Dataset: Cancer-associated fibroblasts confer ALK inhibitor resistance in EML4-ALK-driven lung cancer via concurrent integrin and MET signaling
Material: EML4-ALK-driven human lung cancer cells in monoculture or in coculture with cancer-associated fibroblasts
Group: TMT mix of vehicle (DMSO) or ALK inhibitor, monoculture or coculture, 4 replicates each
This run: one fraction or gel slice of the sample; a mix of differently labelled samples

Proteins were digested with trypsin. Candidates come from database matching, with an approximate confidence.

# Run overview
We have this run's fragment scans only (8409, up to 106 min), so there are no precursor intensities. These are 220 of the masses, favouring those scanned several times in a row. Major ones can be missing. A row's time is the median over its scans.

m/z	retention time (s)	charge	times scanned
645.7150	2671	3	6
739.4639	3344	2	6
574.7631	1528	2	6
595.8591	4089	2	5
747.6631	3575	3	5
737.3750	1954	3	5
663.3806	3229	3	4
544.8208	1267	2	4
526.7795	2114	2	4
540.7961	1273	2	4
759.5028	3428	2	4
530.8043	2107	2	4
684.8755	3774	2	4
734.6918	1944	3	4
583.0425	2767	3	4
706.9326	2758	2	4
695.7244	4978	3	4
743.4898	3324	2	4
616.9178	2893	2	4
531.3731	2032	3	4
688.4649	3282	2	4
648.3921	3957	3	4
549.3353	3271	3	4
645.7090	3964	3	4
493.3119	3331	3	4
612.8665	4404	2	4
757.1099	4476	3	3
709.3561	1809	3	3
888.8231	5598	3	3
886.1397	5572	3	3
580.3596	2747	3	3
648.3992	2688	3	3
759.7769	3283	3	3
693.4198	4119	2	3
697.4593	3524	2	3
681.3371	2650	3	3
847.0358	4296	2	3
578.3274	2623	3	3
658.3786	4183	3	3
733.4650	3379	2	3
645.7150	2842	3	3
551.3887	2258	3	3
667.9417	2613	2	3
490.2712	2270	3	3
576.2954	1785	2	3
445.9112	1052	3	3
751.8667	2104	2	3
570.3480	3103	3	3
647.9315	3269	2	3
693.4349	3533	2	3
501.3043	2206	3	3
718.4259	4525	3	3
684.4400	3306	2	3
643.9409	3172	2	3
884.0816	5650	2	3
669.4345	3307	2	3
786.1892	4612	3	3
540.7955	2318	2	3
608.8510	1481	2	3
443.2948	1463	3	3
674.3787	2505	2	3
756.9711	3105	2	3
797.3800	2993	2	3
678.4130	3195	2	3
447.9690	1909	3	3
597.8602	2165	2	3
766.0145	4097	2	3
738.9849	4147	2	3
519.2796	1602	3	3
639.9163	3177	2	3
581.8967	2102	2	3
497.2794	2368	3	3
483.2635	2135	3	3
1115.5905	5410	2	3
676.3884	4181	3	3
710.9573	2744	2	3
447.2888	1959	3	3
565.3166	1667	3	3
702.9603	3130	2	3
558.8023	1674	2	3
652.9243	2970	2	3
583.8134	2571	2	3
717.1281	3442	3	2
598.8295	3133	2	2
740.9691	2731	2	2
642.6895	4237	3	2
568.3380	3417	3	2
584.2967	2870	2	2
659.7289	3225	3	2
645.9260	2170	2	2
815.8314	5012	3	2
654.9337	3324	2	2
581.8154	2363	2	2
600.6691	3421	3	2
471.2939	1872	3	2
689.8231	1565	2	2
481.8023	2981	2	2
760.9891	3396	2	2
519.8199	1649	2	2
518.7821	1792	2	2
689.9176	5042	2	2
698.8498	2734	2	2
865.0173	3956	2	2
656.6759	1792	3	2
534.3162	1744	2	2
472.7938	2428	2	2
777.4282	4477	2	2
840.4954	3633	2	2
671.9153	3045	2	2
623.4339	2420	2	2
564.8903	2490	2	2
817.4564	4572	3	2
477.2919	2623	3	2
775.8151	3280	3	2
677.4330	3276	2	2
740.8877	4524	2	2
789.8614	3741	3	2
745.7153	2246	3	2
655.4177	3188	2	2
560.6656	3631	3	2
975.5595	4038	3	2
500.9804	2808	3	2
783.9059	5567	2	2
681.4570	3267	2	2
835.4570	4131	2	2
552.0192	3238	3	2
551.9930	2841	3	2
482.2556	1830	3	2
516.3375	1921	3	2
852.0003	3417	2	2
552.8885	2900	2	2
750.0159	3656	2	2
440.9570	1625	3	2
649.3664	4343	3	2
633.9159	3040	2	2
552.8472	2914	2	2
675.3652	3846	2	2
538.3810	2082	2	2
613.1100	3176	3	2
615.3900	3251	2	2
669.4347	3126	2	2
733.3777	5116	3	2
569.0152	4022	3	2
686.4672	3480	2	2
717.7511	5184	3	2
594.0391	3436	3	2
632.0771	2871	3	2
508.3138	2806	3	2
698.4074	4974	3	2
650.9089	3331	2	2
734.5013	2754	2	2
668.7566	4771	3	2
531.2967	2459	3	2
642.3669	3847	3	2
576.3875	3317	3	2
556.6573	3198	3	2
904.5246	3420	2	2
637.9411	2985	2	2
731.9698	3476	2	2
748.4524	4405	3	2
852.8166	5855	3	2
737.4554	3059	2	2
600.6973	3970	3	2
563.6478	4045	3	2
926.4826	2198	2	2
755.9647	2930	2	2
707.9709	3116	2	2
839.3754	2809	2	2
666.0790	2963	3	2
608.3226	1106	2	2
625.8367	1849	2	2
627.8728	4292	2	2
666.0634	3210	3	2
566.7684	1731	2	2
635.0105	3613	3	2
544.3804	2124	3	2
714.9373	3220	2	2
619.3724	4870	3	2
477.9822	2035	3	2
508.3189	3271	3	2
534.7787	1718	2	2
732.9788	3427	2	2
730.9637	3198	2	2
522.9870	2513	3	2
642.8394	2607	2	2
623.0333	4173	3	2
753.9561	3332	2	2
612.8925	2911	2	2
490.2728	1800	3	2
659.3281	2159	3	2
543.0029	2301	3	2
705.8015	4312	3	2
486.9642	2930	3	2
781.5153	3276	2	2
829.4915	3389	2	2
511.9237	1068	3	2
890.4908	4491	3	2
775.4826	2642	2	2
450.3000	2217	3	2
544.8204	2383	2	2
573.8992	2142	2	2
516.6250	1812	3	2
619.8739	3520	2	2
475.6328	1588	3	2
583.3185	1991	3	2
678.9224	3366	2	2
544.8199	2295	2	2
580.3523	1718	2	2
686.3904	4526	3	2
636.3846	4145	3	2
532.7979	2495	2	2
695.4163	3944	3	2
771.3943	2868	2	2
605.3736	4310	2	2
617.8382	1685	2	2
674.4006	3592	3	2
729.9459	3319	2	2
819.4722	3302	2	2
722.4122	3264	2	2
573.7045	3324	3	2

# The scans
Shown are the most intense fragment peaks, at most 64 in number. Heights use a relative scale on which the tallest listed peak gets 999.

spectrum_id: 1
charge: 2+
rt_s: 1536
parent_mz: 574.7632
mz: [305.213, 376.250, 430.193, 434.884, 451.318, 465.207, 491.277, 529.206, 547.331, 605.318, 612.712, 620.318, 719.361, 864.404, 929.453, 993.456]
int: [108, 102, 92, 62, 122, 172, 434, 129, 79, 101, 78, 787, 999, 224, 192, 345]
Interpretation: (tmtpro)-ADEPM(ox)EH (99%)
Peak assignments:
305.21,cleaved tag
376.25,b(1)
465.21,y(4)-CH4SO
491.28,b(2)
529.21,y(4)
620.32,b(3)
864.40,b(5)
929.45,b(6)-CH4SO
993.46,b(6)

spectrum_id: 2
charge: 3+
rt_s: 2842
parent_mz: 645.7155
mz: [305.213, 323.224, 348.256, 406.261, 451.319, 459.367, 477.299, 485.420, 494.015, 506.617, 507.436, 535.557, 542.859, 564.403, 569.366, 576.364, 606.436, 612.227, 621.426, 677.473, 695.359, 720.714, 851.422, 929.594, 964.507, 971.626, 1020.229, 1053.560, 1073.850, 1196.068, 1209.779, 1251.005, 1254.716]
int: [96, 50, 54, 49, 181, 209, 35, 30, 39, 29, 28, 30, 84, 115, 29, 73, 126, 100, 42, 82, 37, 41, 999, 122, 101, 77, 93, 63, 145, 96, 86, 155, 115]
Interpretation: (tmtpro)-TAVC(cam)DIPPRGLK(tmtpro) (99%)
Peak assignments:
305.21,cleaved tag
406.26,b(1)
451.32,y(1)
477.30,b(2)
542.86,y(7)++
564.40,y(2)
576.36,b(3)
621.43,y(3)
851.42,b(5)
964.51,b(6)
971.63,y(6)

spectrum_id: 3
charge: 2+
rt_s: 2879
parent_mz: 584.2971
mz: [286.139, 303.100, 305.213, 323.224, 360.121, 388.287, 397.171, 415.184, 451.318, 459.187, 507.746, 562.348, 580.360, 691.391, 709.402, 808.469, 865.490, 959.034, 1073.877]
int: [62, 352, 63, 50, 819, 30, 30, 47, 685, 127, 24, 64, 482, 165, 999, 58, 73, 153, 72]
Interpretation: (ac)-MEGVEEK(tmtpro) (99%)
Peak assignments:
286.14,internal EGV
303.10,b(2)
305.21,cleaved tag
360.12,b(3)
451.32,y(1)
459.19,b(4)
562.35,y(2)-H2O
580.36,y(2)
691.39,y(3)-H2O
709.40,y(3)
808.47,y(4)
865.49,y(5)

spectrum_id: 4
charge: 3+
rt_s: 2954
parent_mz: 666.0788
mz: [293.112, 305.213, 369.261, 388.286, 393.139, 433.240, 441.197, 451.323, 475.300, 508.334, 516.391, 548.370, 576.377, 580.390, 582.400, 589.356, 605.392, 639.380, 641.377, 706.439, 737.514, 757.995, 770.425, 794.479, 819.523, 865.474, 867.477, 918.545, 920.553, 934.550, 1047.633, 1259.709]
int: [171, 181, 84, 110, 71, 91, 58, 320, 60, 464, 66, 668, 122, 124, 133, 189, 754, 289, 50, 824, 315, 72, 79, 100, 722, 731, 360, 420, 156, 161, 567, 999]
Interpretation: (tmtpro)-K(tmtpro)PDIDITGPK(tmtpro) (99%)
Peak assignments:
305.21,cleaved tag
369.26,b(1)++
441.20,internal PDID
451.32,y(1)
475.30,b(3)++
548.37,y(2)
589.36,b(5)++
605.39,y(3)
706.44,y(4)
737.51,b(1)
819.52,y(5)
934.55,y(6)
1047.63,y(7)
1259.71,y(9)

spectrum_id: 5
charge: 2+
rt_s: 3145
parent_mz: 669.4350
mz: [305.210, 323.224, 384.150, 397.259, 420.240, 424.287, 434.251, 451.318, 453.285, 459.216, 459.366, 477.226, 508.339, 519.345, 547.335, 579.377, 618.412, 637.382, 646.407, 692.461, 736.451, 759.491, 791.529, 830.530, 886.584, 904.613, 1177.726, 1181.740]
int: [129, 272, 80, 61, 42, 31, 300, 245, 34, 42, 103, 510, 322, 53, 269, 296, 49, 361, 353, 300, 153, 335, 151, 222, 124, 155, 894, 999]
Interpretation: (tmtpro)-ELVLAGK(tmtpro) (99%)
Peak assignments:
434.25,b(1)
451.32,y(1)
508.34,y(2)
519.35,a(2)
547.34,b(2)
579.38,y(3)
618.41,a(3)
646.41,b(3)
692.46,y(4)
759.49,b(4)
791.53,y(5)
830.53,b(5)
904.61,y(6)

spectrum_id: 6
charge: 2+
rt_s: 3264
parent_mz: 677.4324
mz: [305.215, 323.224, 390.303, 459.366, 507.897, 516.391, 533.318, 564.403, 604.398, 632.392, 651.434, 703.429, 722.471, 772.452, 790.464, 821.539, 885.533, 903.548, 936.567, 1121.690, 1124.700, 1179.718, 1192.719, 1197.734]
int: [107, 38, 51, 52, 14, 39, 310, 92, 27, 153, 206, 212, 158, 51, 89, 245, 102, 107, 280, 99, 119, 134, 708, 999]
Interpretation: (tmtpro)-IDVASIK(tmtpro) (99%)
Peak assignments:
305.22,cleaved tag
390.30,a(1)
564.40,y(2)
604.40,a(3)
632.39,b(3)
651.43,y(3)
703.43,b(4)
722.47,y(4)
772.45,b(5)-H2O
790.46,b(5)
821.54,y(5)
885.53,b(6)-H2O
903.55,b(6)
936.57,y(6)

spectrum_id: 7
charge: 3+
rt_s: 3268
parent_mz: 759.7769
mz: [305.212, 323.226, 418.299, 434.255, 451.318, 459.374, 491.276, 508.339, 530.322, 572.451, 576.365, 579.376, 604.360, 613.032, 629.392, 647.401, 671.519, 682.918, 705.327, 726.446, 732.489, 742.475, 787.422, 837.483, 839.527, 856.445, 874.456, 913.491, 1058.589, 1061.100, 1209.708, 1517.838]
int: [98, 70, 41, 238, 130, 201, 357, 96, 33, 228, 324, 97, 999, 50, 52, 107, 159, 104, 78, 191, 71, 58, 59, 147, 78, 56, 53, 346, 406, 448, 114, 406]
Interpretation: (tmtpro)-EGIPPDQQRLIFAGK(tmtpro) (99%)
Peak assignments:
305.21,cleaved tag
434.26,b(1)
451.32,y(1)
491.28,b(2)
508.34,y(2)
576.37,a(3)
579.38,y(3)
604.36,b(3)
682.92,y(9)++
726.45,y(4)
837.48,y(12)++
839.53,y(5)
913.49,b(6)

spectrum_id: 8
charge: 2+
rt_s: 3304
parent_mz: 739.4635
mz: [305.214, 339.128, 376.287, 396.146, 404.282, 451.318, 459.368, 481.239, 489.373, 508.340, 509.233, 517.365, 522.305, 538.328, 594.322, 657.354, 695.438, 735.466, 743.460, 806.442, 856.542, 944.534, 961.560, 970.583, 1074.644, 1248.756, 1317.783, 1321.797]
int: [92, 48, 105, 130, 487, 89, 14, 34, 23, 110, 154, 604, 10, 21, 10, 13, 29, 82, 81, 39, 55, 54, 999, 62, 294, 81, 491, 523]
Interpretation: (tmtpro)-VIPELNGK(tmtpro) (99%)
Peak assignments:
305.21,cleaved tag
376.29,a(1)
404.28,b(1)
451.32,y(1)
489.37,a(2)
508.34,y(2)
517.37,b(2)
735.47,y(4)
743.46,b(4)
856.54,b(5)
944.53,y(6)-NH3
961.56,y(6)
970.58,b(6)
1074.64,y(7)

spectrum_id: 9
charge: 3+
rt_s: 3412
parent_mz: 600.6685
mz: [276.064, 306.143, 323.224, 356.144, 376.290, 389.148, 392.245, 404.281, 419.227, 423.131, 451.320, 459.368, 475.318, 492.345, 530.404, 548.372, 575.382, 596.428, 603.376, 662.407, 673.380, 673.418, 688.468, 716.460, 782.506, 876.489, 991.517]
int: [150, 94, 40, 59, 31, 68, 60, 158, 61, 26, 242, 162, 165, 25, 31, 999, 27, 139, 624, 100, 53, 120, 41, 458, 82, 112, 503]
Interpretation: (tmtpro)-VAQLC(cam)DFNPK(tmtpro) (99%)
Peak assignments:
276.06,internal C(cam)D
376.29,a(1)
389.15,internal LC(cam)D
404.28,b(1)
423.13,internal C(cam)DF
451.32,y(1)
475.32,b(2)
548.37,y(2)
575.38,a(3)
603.38,b(3)
662.41,y(3)
688.47,a(4)
716.46,b(4)
876.49,b(5)
991.52,b(6)

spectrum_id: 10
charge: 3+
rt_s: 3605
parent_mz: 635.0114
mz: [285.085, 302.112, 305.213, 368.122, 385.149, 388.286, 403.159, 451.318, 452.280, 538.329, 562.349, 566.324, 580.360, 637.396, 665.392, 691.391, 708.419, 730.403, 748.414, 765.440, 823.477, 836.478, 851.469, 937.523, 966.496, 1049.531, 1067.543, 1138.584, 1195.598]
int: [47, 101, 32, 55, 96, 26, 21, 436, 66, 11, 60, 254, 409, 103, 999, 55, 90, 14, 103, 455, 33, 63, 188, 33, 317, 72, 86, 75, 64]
Interpretation: (tmtpro)-FNVWDTAGQEK(tmtpro) (99%)
Peak assignments:
302.11,internal WD
305.21,cleaved tag
385.15,internal WDT-H2O
403.16,internal WDT
451.32,y(1)
452.28,b(1)
538.33,a(2)
562.35,y(2)-H2O
566.32,b(2)
580.36,y(2)
637.40,a(3)
665.39,b(3)
691.39,y(3)-NH3
708.42,y(3)
748.41,y(4)-NH3
765.44,y(4)
823.48,a(4)
836.48,y(5)
851.47,b(4)
937.52,y(6)
966.50,b(5)
1049.53,b(6)-H2O
1067.54,b(6)
1138.58,b(7)
1195.60,b(8)

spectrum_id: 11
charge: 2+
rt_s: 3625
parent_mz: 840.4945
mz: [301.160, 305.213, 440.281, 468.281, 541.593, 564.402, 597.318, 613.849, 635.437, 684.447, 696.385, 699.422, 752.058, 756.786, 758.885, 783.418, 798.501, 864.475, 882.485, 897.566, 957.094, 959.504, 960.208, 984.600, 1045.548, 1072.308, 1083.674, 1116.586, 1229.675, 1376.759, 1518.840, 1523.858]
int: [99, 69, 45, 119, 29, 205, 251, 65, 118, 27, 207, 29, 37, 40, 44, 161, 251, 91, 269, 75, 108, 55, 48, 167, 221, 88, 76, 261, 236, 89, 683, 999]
Interpretation: (tmtpro)-YEVSVYALK(tmtpro) (99%)
Peak assignments:
305.21,cleaved tag
440.28,a(1)
468.28,b(1)
564.40,y(2)
597.32,b(2)
635.44,y(3)
696.39,b(3)
783.42,b(4)
798.50,y(4)
864.48,b(5)-H2O
882.49,b(5)
897.57,y(5)
984.60,y(6)
1045.55,b(6)
1083.67,y(7)
1116.59,b(7)
1229.68,b(8)

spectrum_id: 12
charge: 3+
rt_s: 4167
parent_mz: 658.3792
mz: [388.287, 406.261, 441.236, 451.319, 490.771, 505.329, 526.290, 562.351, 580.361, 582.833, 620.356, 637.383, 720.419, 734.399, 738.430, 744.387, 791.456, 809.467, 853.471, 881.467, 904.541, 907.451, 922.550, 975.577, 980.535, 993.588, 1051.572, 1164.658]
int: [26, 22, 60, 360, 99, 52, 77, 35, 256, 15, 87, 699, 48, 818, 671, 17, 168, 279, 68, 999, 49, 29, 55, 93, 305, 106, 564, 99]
Interpretation: (tmtpro)-TVDNFVALATGEK(tmtpro) (99%)
Peak assignments:
406.26,b(1)
451.32,y(1)
505.33,b(2)
562.35,y(2)-H2O
580.36,y(2)
620.36,b(3)
637.38,y(3)
720.42,y(4)-H2O
734.40,b(4)
738.43,y(4)
791.46,y(5)-H2O
809.47,y(5)
853.47,a(5)
881.47,b(5)
904.54,y(6)-H2O
922.55,y(6)
975.58,y(7)-H2O
980.54,b(6)
993.59,y(7)
1051.57,b(7)
1164.66,b(8)

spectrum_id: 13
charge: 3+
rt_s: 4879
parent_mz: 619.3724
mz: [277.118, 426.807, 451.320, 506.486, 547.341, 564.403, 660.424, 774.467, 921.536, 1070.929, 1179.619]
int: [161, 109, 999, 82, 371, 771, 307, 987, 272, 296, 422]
Interpretation: (tmtpro)-LEINFEELLK(tmtpro) (99%)
Peak assignments:
277.12,internal FE
451.32,y(1)
547.34,b(2)
564.40,y(2)
660.42,b(3)
774.47,b(4)
921.54,b(5)
1179.62,b(7)

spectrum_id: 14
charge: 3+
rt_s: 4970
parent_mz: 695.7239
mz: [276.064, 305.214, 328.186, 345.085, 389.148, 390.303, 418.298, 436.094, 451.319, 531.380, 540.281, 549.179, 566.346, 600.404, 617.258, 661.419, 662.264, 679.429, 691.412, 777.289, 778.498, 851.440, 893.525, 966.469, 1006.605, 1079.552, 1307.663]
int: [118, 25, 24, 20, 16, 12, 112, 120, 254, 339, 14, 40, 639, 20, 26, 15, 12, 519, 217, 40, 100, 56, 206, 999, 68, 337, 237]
Interpretation: (tmtpro)-LIC(cam)C(cam)DILDVLDK(tmtpro) (99%)
Peak assignments:
276.06,internal C(cam)D
305.21,cleaved tag
328.19,internal LDV
389.15,internal C(cam)DI
390.30,a(1)
418.30,b(1)
436.09,internal C(cam)C(cam)D
451.32,y(1)
531.38,b(2)
549.18,internal IC(cam)C(cam)D
566.35,y(2)
661.42,y(3)-H2O
679.43,y(3)
691.41,b(3)
778.50,y(4)
851.44,b(4)
893.53,y(5)
966.47,b(5)
1006.61,y(6)
1079.55,b(6)
1307.66,b(8)

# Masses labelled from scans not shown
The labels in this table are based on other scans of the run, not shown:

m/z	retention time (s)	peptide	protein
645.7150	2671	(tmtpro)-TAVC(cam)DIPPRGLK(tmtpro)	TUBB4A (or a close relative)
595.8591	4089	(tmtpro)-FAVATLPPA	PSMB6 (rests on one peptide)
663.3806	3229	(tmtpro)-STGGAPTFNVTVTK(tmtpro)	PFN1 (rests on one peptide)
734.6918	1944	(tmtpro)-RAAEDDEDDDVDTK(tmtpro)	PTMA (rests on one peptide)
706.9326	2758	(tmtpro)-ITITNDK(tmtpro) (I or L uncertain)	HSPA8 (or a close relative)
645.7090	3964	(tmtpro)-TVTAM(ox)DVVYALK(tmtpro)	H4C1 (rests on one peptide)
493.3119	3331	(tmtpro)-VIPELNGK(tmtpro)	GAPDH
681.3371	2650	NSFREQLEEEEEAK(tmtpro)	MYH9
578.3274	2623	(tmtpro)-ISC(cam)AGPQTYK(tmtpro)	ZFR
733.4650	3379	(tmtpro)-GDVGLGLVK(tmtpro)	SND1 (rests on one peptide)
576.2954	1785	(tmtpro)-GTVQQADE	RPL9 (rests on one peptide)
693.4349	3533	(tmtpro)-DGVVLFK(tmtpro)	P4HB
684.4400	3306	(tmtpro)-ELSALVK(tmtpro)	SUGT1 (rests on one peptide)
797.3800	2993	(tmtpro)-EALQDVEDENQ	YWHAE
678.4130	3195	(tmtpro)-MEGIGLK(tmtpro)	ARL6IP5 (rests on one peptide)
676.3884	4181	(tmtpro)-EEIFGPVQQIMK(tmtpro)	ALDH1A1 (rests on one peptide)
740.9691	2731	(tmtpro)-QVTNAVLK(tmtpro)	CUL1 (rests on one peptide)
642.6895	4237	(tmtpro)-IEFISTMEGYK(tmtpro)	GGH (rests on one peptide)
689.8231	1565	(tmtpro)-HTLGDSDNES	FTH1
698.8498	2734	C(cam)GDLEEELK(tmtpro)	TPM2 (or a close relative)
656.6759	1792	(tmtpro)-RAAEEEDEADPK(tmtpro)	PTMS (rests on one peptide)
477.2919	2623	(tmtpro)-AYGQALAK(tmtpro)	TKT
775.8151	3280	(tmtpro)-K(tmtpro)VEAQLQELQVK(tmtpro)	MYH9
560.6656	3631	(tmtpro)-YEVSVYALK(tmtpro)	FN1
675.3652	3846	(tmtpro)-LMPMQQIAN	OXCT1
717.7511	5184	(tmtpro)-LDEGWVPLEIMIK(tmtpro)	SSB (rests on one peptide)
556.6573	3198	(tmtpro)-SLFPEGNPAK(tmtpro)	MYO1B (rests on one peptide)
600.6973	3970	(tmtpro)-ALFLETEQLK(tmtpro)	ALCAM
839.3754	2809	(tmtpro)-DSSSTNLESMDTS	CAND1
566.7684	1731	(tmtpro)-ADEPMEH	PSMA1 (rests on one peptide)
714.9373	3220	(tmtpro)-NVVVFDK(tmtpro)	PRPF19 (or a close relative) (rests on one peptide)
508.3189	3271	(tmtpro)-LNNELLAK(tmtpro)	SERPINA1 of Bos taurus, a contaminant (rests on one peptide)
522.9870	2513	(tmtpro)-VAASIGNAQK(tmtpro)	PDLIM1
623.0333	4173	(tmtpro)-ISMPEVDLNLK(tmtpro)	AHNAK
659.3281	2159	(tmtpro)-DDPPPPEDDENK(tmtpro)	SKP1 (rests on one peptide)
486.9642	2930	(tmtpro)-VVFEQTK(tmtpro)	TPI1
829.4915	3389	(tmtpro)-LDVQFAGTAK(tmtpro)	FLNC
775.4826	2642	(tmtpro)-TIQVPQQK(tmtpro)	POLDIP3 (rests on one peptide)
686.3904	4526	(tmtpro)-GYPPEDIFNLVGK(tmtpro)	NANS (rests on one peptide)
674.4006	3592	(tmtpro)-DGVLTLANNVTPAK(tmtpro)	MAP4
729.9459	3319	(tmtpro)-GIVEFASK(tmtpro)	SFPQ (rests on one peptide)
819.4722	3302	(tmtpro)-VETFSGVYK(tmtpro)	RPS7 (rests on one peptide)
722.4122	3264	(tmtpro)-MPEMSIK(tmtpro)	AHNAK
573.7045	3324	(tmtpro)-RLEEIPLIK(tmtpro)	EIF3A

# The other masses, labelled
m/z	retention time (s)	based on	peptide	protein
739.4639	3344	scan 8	(tmtpro)-VIPELNGK(tmtpro)	GAPDH
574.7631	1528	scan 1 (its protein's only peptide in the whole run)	(tmtpro)-ADEPM(ox)EH	PSMA1 (rests on one peptide)
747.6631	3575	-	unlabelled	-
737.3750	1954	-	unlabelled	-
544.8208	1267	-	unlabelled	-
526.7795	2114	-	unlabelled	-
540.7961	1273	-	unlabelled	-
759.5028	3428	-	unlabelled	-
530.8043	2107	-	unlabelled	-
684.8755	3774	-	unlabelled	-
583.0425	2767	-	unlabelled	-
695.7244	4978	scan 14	(tmtpro)-LIC(cam)C(cam)DILDVLDK(tmtpro)	YWHAE
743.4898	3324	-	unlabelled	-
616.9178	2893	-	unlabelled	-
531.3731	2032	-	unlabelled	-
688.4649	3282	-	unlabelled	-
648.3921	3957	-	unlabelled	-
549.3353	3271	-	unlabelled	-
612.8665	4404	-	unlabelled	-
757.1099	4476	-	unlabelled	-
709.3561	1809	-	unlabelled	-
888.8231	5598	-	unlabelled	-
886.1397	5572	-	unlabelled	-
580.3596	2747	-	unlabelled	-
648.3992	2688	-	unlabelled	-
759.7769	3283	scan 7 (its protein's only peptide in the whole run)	(tmtpro)-EGIPPDQQRLIFAGK(tmtpro)	UBA52 (or a close relative) (rests on one peptide)
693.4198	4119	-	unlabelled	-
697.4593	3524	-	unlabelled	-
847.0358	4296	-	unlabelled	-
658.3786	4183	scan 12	(tmtpro)-TVDNFVALATGEK(tmtpro)	PPIB
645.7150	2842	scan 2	(tmtpro)-TAVC(cam)DIPPRGLK(tmtpro)	TUBB4A (or a close relative)
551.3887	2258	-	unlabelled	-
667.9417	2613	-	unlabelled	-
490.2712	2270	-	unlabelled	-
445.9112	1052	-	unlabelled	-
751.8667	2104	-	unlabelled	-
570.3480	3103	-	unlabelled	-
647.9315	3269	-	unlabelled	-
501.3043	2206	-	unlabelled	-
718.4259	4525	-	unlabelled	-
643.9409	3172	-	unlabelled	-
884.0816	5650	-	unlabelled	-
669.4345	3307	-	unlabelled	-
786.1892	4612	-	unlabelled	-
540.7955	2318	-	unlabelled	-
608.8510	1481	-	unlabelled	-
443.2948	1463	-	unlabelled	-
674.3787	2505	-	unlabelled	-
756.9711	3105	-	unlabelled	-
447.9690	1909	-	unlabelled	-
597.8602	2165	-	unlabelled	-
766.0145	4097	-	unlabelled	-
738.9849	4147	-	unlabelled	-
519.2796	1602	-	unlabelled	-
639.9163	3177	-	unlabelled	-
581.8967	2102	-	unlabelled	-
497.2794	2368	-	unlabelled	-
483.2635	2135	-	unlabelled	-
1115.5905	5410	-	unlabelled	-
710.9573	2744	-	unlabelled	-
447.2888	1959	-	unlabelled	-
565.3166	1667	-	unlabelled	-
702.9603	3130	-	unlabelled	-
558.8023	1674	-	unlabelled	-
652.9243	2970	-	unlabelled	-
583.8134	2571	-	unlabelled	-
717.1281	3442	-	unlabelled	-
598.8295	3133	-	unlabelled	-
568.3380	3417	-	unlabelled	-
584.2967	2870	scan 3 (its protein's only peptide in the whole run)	(ac)-MEGVEEK(tmtpro)	RPL7 (rests on one peptide)
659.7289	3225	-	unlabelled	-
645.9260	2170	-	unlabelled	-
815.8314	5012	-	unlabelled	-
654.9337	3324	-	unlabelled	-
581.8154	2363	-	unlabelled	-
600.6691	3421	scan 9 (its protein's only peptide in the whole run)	(tmtpro)-VAQLC(cam)DFNPK(tmtpro)	CLTB (rests on one peptide)
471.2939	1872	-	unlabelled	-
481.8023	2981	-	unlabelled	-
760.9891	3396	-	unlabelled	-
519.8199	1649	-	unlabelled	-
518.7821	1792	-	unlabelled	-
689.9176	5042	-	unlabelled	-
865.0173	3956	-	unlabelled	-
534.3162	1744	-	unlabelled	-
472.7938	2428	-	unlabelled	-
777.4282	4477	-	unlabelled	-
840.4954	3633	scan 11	(tmtpro)-YEVSVYALK(tmtpro)	FN1
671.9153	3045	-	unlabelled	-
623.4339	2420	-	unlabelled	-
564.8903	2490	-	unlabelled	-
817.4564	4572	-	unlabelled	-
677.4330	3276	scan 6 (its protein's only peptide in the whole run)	(tmtpro)-IDVASIK(tmtpro)	KRR1 (rests on one peptide)
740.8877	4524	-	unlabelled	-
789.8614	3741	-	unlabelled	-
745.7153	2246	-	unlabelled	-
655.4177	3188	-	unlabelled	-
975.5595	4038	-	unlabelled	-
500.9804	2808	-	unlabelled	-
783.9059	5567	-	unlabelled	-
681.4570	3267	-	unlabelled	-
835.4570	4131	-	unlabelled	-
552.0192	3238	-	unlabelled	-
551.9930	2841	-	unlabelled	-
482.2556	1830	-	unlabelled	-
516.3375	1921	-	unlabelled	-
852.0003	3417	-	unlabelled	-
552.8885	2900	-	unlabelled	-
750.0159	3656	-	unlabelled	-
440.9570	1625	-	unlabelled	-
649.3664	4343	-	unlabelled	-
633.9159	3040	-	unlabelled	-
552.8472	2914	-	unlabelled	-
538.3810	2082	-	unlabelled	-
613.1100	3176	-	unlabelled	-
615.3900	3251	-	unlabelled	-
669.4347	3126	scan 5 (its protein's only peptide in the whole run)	(tmtpro)-ELVLAGK(tmtpro)	DCTN4 (rests on one peptide)
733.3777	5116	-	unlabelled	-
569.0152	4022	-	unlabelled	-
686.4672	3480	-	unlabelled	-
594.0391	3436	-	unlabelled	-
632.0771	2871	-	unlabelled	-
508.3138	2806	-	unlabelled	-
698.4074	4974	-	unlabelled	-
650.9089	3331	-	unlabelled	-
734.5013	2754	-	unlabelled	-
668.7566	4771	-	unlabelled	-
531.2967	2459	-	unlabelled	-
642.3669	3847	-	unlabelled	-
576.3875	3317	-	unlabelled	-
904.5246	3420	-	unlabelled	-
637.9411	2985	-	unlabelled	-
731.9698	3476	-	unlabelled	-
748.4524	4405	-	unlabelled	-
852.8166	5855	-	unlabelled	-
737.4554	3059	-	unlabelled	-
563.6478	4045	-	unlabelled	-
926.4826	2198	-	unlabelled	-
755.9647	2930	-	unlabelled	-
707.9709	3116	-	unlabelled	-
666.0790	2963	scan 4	(tmtpro)-K(tmtpro)PDIDITGPK(tmtpro)	AHNAK
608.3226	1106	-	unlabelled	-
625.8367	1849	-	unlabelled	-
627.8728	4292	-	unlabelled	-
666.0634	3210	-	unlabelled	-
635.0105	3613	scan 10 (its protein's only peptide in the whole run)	(tmtpro)-FNVWDTAGQEK(tmtpro)	RAN (rests on one peptide)
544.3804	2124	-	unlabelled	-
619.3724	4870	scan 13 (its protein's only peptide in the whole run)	(tmtpro)-LEINFEELLK(tmtpro)	NEXN (rests on one peptide)
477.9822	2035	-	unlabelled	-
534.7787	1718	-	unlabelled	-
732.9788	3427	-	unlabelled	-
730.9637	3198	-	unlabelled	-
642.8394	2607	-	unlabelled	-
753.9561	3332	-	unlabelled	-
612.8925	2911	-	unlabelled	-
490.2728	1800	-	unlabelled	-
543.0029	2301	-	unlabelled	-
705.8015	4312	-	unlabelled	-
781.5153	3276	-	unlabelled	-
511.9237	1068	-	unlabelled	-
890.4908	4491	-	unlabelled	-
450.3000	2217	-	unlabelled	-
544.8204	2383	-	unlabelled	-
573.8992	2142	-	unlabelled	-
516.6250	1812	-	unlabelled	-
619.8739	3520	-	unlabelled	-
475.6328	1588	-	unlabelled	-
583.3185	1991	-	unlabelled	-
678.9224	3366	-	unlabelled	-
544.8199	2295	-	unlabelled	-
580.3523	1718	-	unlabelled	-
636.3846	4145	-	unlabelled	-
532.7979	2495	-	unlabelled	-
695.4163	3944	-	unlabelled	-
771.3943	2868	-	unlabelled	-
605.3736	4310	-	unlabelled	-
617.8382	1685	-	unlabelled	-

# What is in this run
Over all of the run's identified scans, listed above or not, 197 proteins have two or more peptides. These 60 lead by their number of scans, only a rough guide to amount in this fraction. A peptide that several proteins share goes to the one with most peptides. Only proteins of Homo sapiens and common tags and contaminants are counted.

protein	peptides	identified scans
Neuroblast differentiation-associated protein AHNAK (AHNAK, Q09666)	22	35
Myosin-9 (MYH9, P35579)	9	15
14-3-3 protein epsilon (YWHAE, P62258)	3	13
Myoferlin (MYOF, Q9NZM1)	8	12
Endoplasmin (HSP90B1, P14625)	3	11
Tubulin beta-4A chain (TUBB4A, P04350)	2	10
Glyceraldehyde-3-phosphate dehydrogenase (GAPDH, P04406)	2	10
Calnexin (CANX, P27824)	5	9
Heat shock 70 kDa protein 4 (HSPA4, P34932)	5	9
Peptidyl-prolyl cis-trans isomerase B (PPIB, P23284)	3	9
DNA-dependent protein kinase catalytic subunit (PRKDC, P78527)	8	8
T-complex protein 1 subunit zeta (CCT6A, P40227)	3	8
Cytoplasmic dynein 1 heavy chain 1 (DYNC1H1, Q14204)	4	7
Kinectin (KTN1, Q86UP2)	4	7
Hepatoma-derived growth factor (HDGF, P51858)	4	7
Fibronectin (FN1, P02751)	3	7
Protein disulfide-isomerase (P4HB, P07237)	2	7
Caldesmon (CALD1, Q05682)	5	6
Ribosome-binding protein 1 (RRBP1, Q9P2E9)	5	6
T-complex protein 1 subunit gamma (CCT3, P49368)	4	6
Heterogeneous nuclear ribonucleoprotein U-like protein 2 (HNRNPUL2, Q1KMD3)	4	6
A-kinase anchor protein 12 (AKAP12, Q02952)	4	6
Cullin-associated NEDD8-dissociated protein 1 (CAND1, Q86VP6)	4	6
Proteasome activator complex subunit 2 (PSME2, Q9UL46)	3	6
Prosaposin (PSAP, P07602)	3	6
Coronin-1C (CORO1C, Q9ULV4)	2	6
Triosephosphate isomerase (TPI1, P60174)	2	6
Talin-1 (TLN1, Q9Y490)	2	6
ATP-dependent RNA helicase DDX3X (DDX3X, O00571) (or a close relative)	2	6
Plectin (PLEC, Q15149)	5	5
Microtubule-actin cross-linking factor 1, isoforms 1/2/3/4/5 (MACF1, Q9UPN3)	5	5
SWI/SNF complex subunit SMARCC1 (SMARCC1, Q92922)	4	5
Stalled ribosome sensor GCN1 (GCN1, Q92616)	4	5
Plastin-3 (PLS3, P13797)	4	5
V-type proton ATPase subunit C 1 (ATP6V1C1, P21283)	3	5
Heat shock protein HSP 90-beta (HSP90AB1, P08238) (or a close relative)	3	5
Heat shock cognate 71 kDa protein (HSPA8, P11142)	3	5
60 kDa heat shock protein, mitochondrial (HSPD1, P10809)	3	5
Heat shock 70 kDa protein 1A (HSPA1A, P0DMV8)	3	5
PDZ and LIM domain protein 1 (PDLIM1, O00151)	2	5
Filamin-C (FLNC, Q14315)	2	5
N-alpha-acetyltransferase 15, NatA auxiliary subunit (NAA15, Q9BXJ9)	3	4
Actin-related protein 2/3 complex subunit 1A (ARPC1A, Q92747)	3	4
Signal recognition particle subunit SRP72 (SRP72, O76094)	3	4
Fatty acid synthase (FASN, P49327)	3	4
26S proteasome non-ATPase regulatory subunit 3 (PSMD3, O43242)	3	4
ATP-dependent RNA helicase DDX1 (DDX1, Q92499)	3	4
Double-stranded RNA-specific adenosine deaminase (ADAR, P55265)	3	4
Treacle protein (TCOF1, Q13428)	3	4
UDP-glucose 6-dehydrogenase (UGDH, O60701)	3	4
LIM and SH3 domain protein 1 (LASP1, Q14847)	3	4
Glycogen phosphorylase, liver form (PYGL, P06737)	3	4
Septin-11 (SEPTIN11, Q9NVA2)	3	4
Heat shock protein HSP 90-alpha (HSP90AA1, P07900)	2	4
Trifunctional enzyme subunit beta, mitochondrial (HADHB, P55084)	2	4
Ferritin heavy chain (FTH1, P02794)	2	4
Protein Niban 2 (NIBAN2, Q96TA1)	2	4
Transketolase (TKT, P29401)	2	4
Filamin-B (FLNB, O75369)	2	4
Tropomyosin beta chain (TPM2, P07951) (or a close relative)	2	4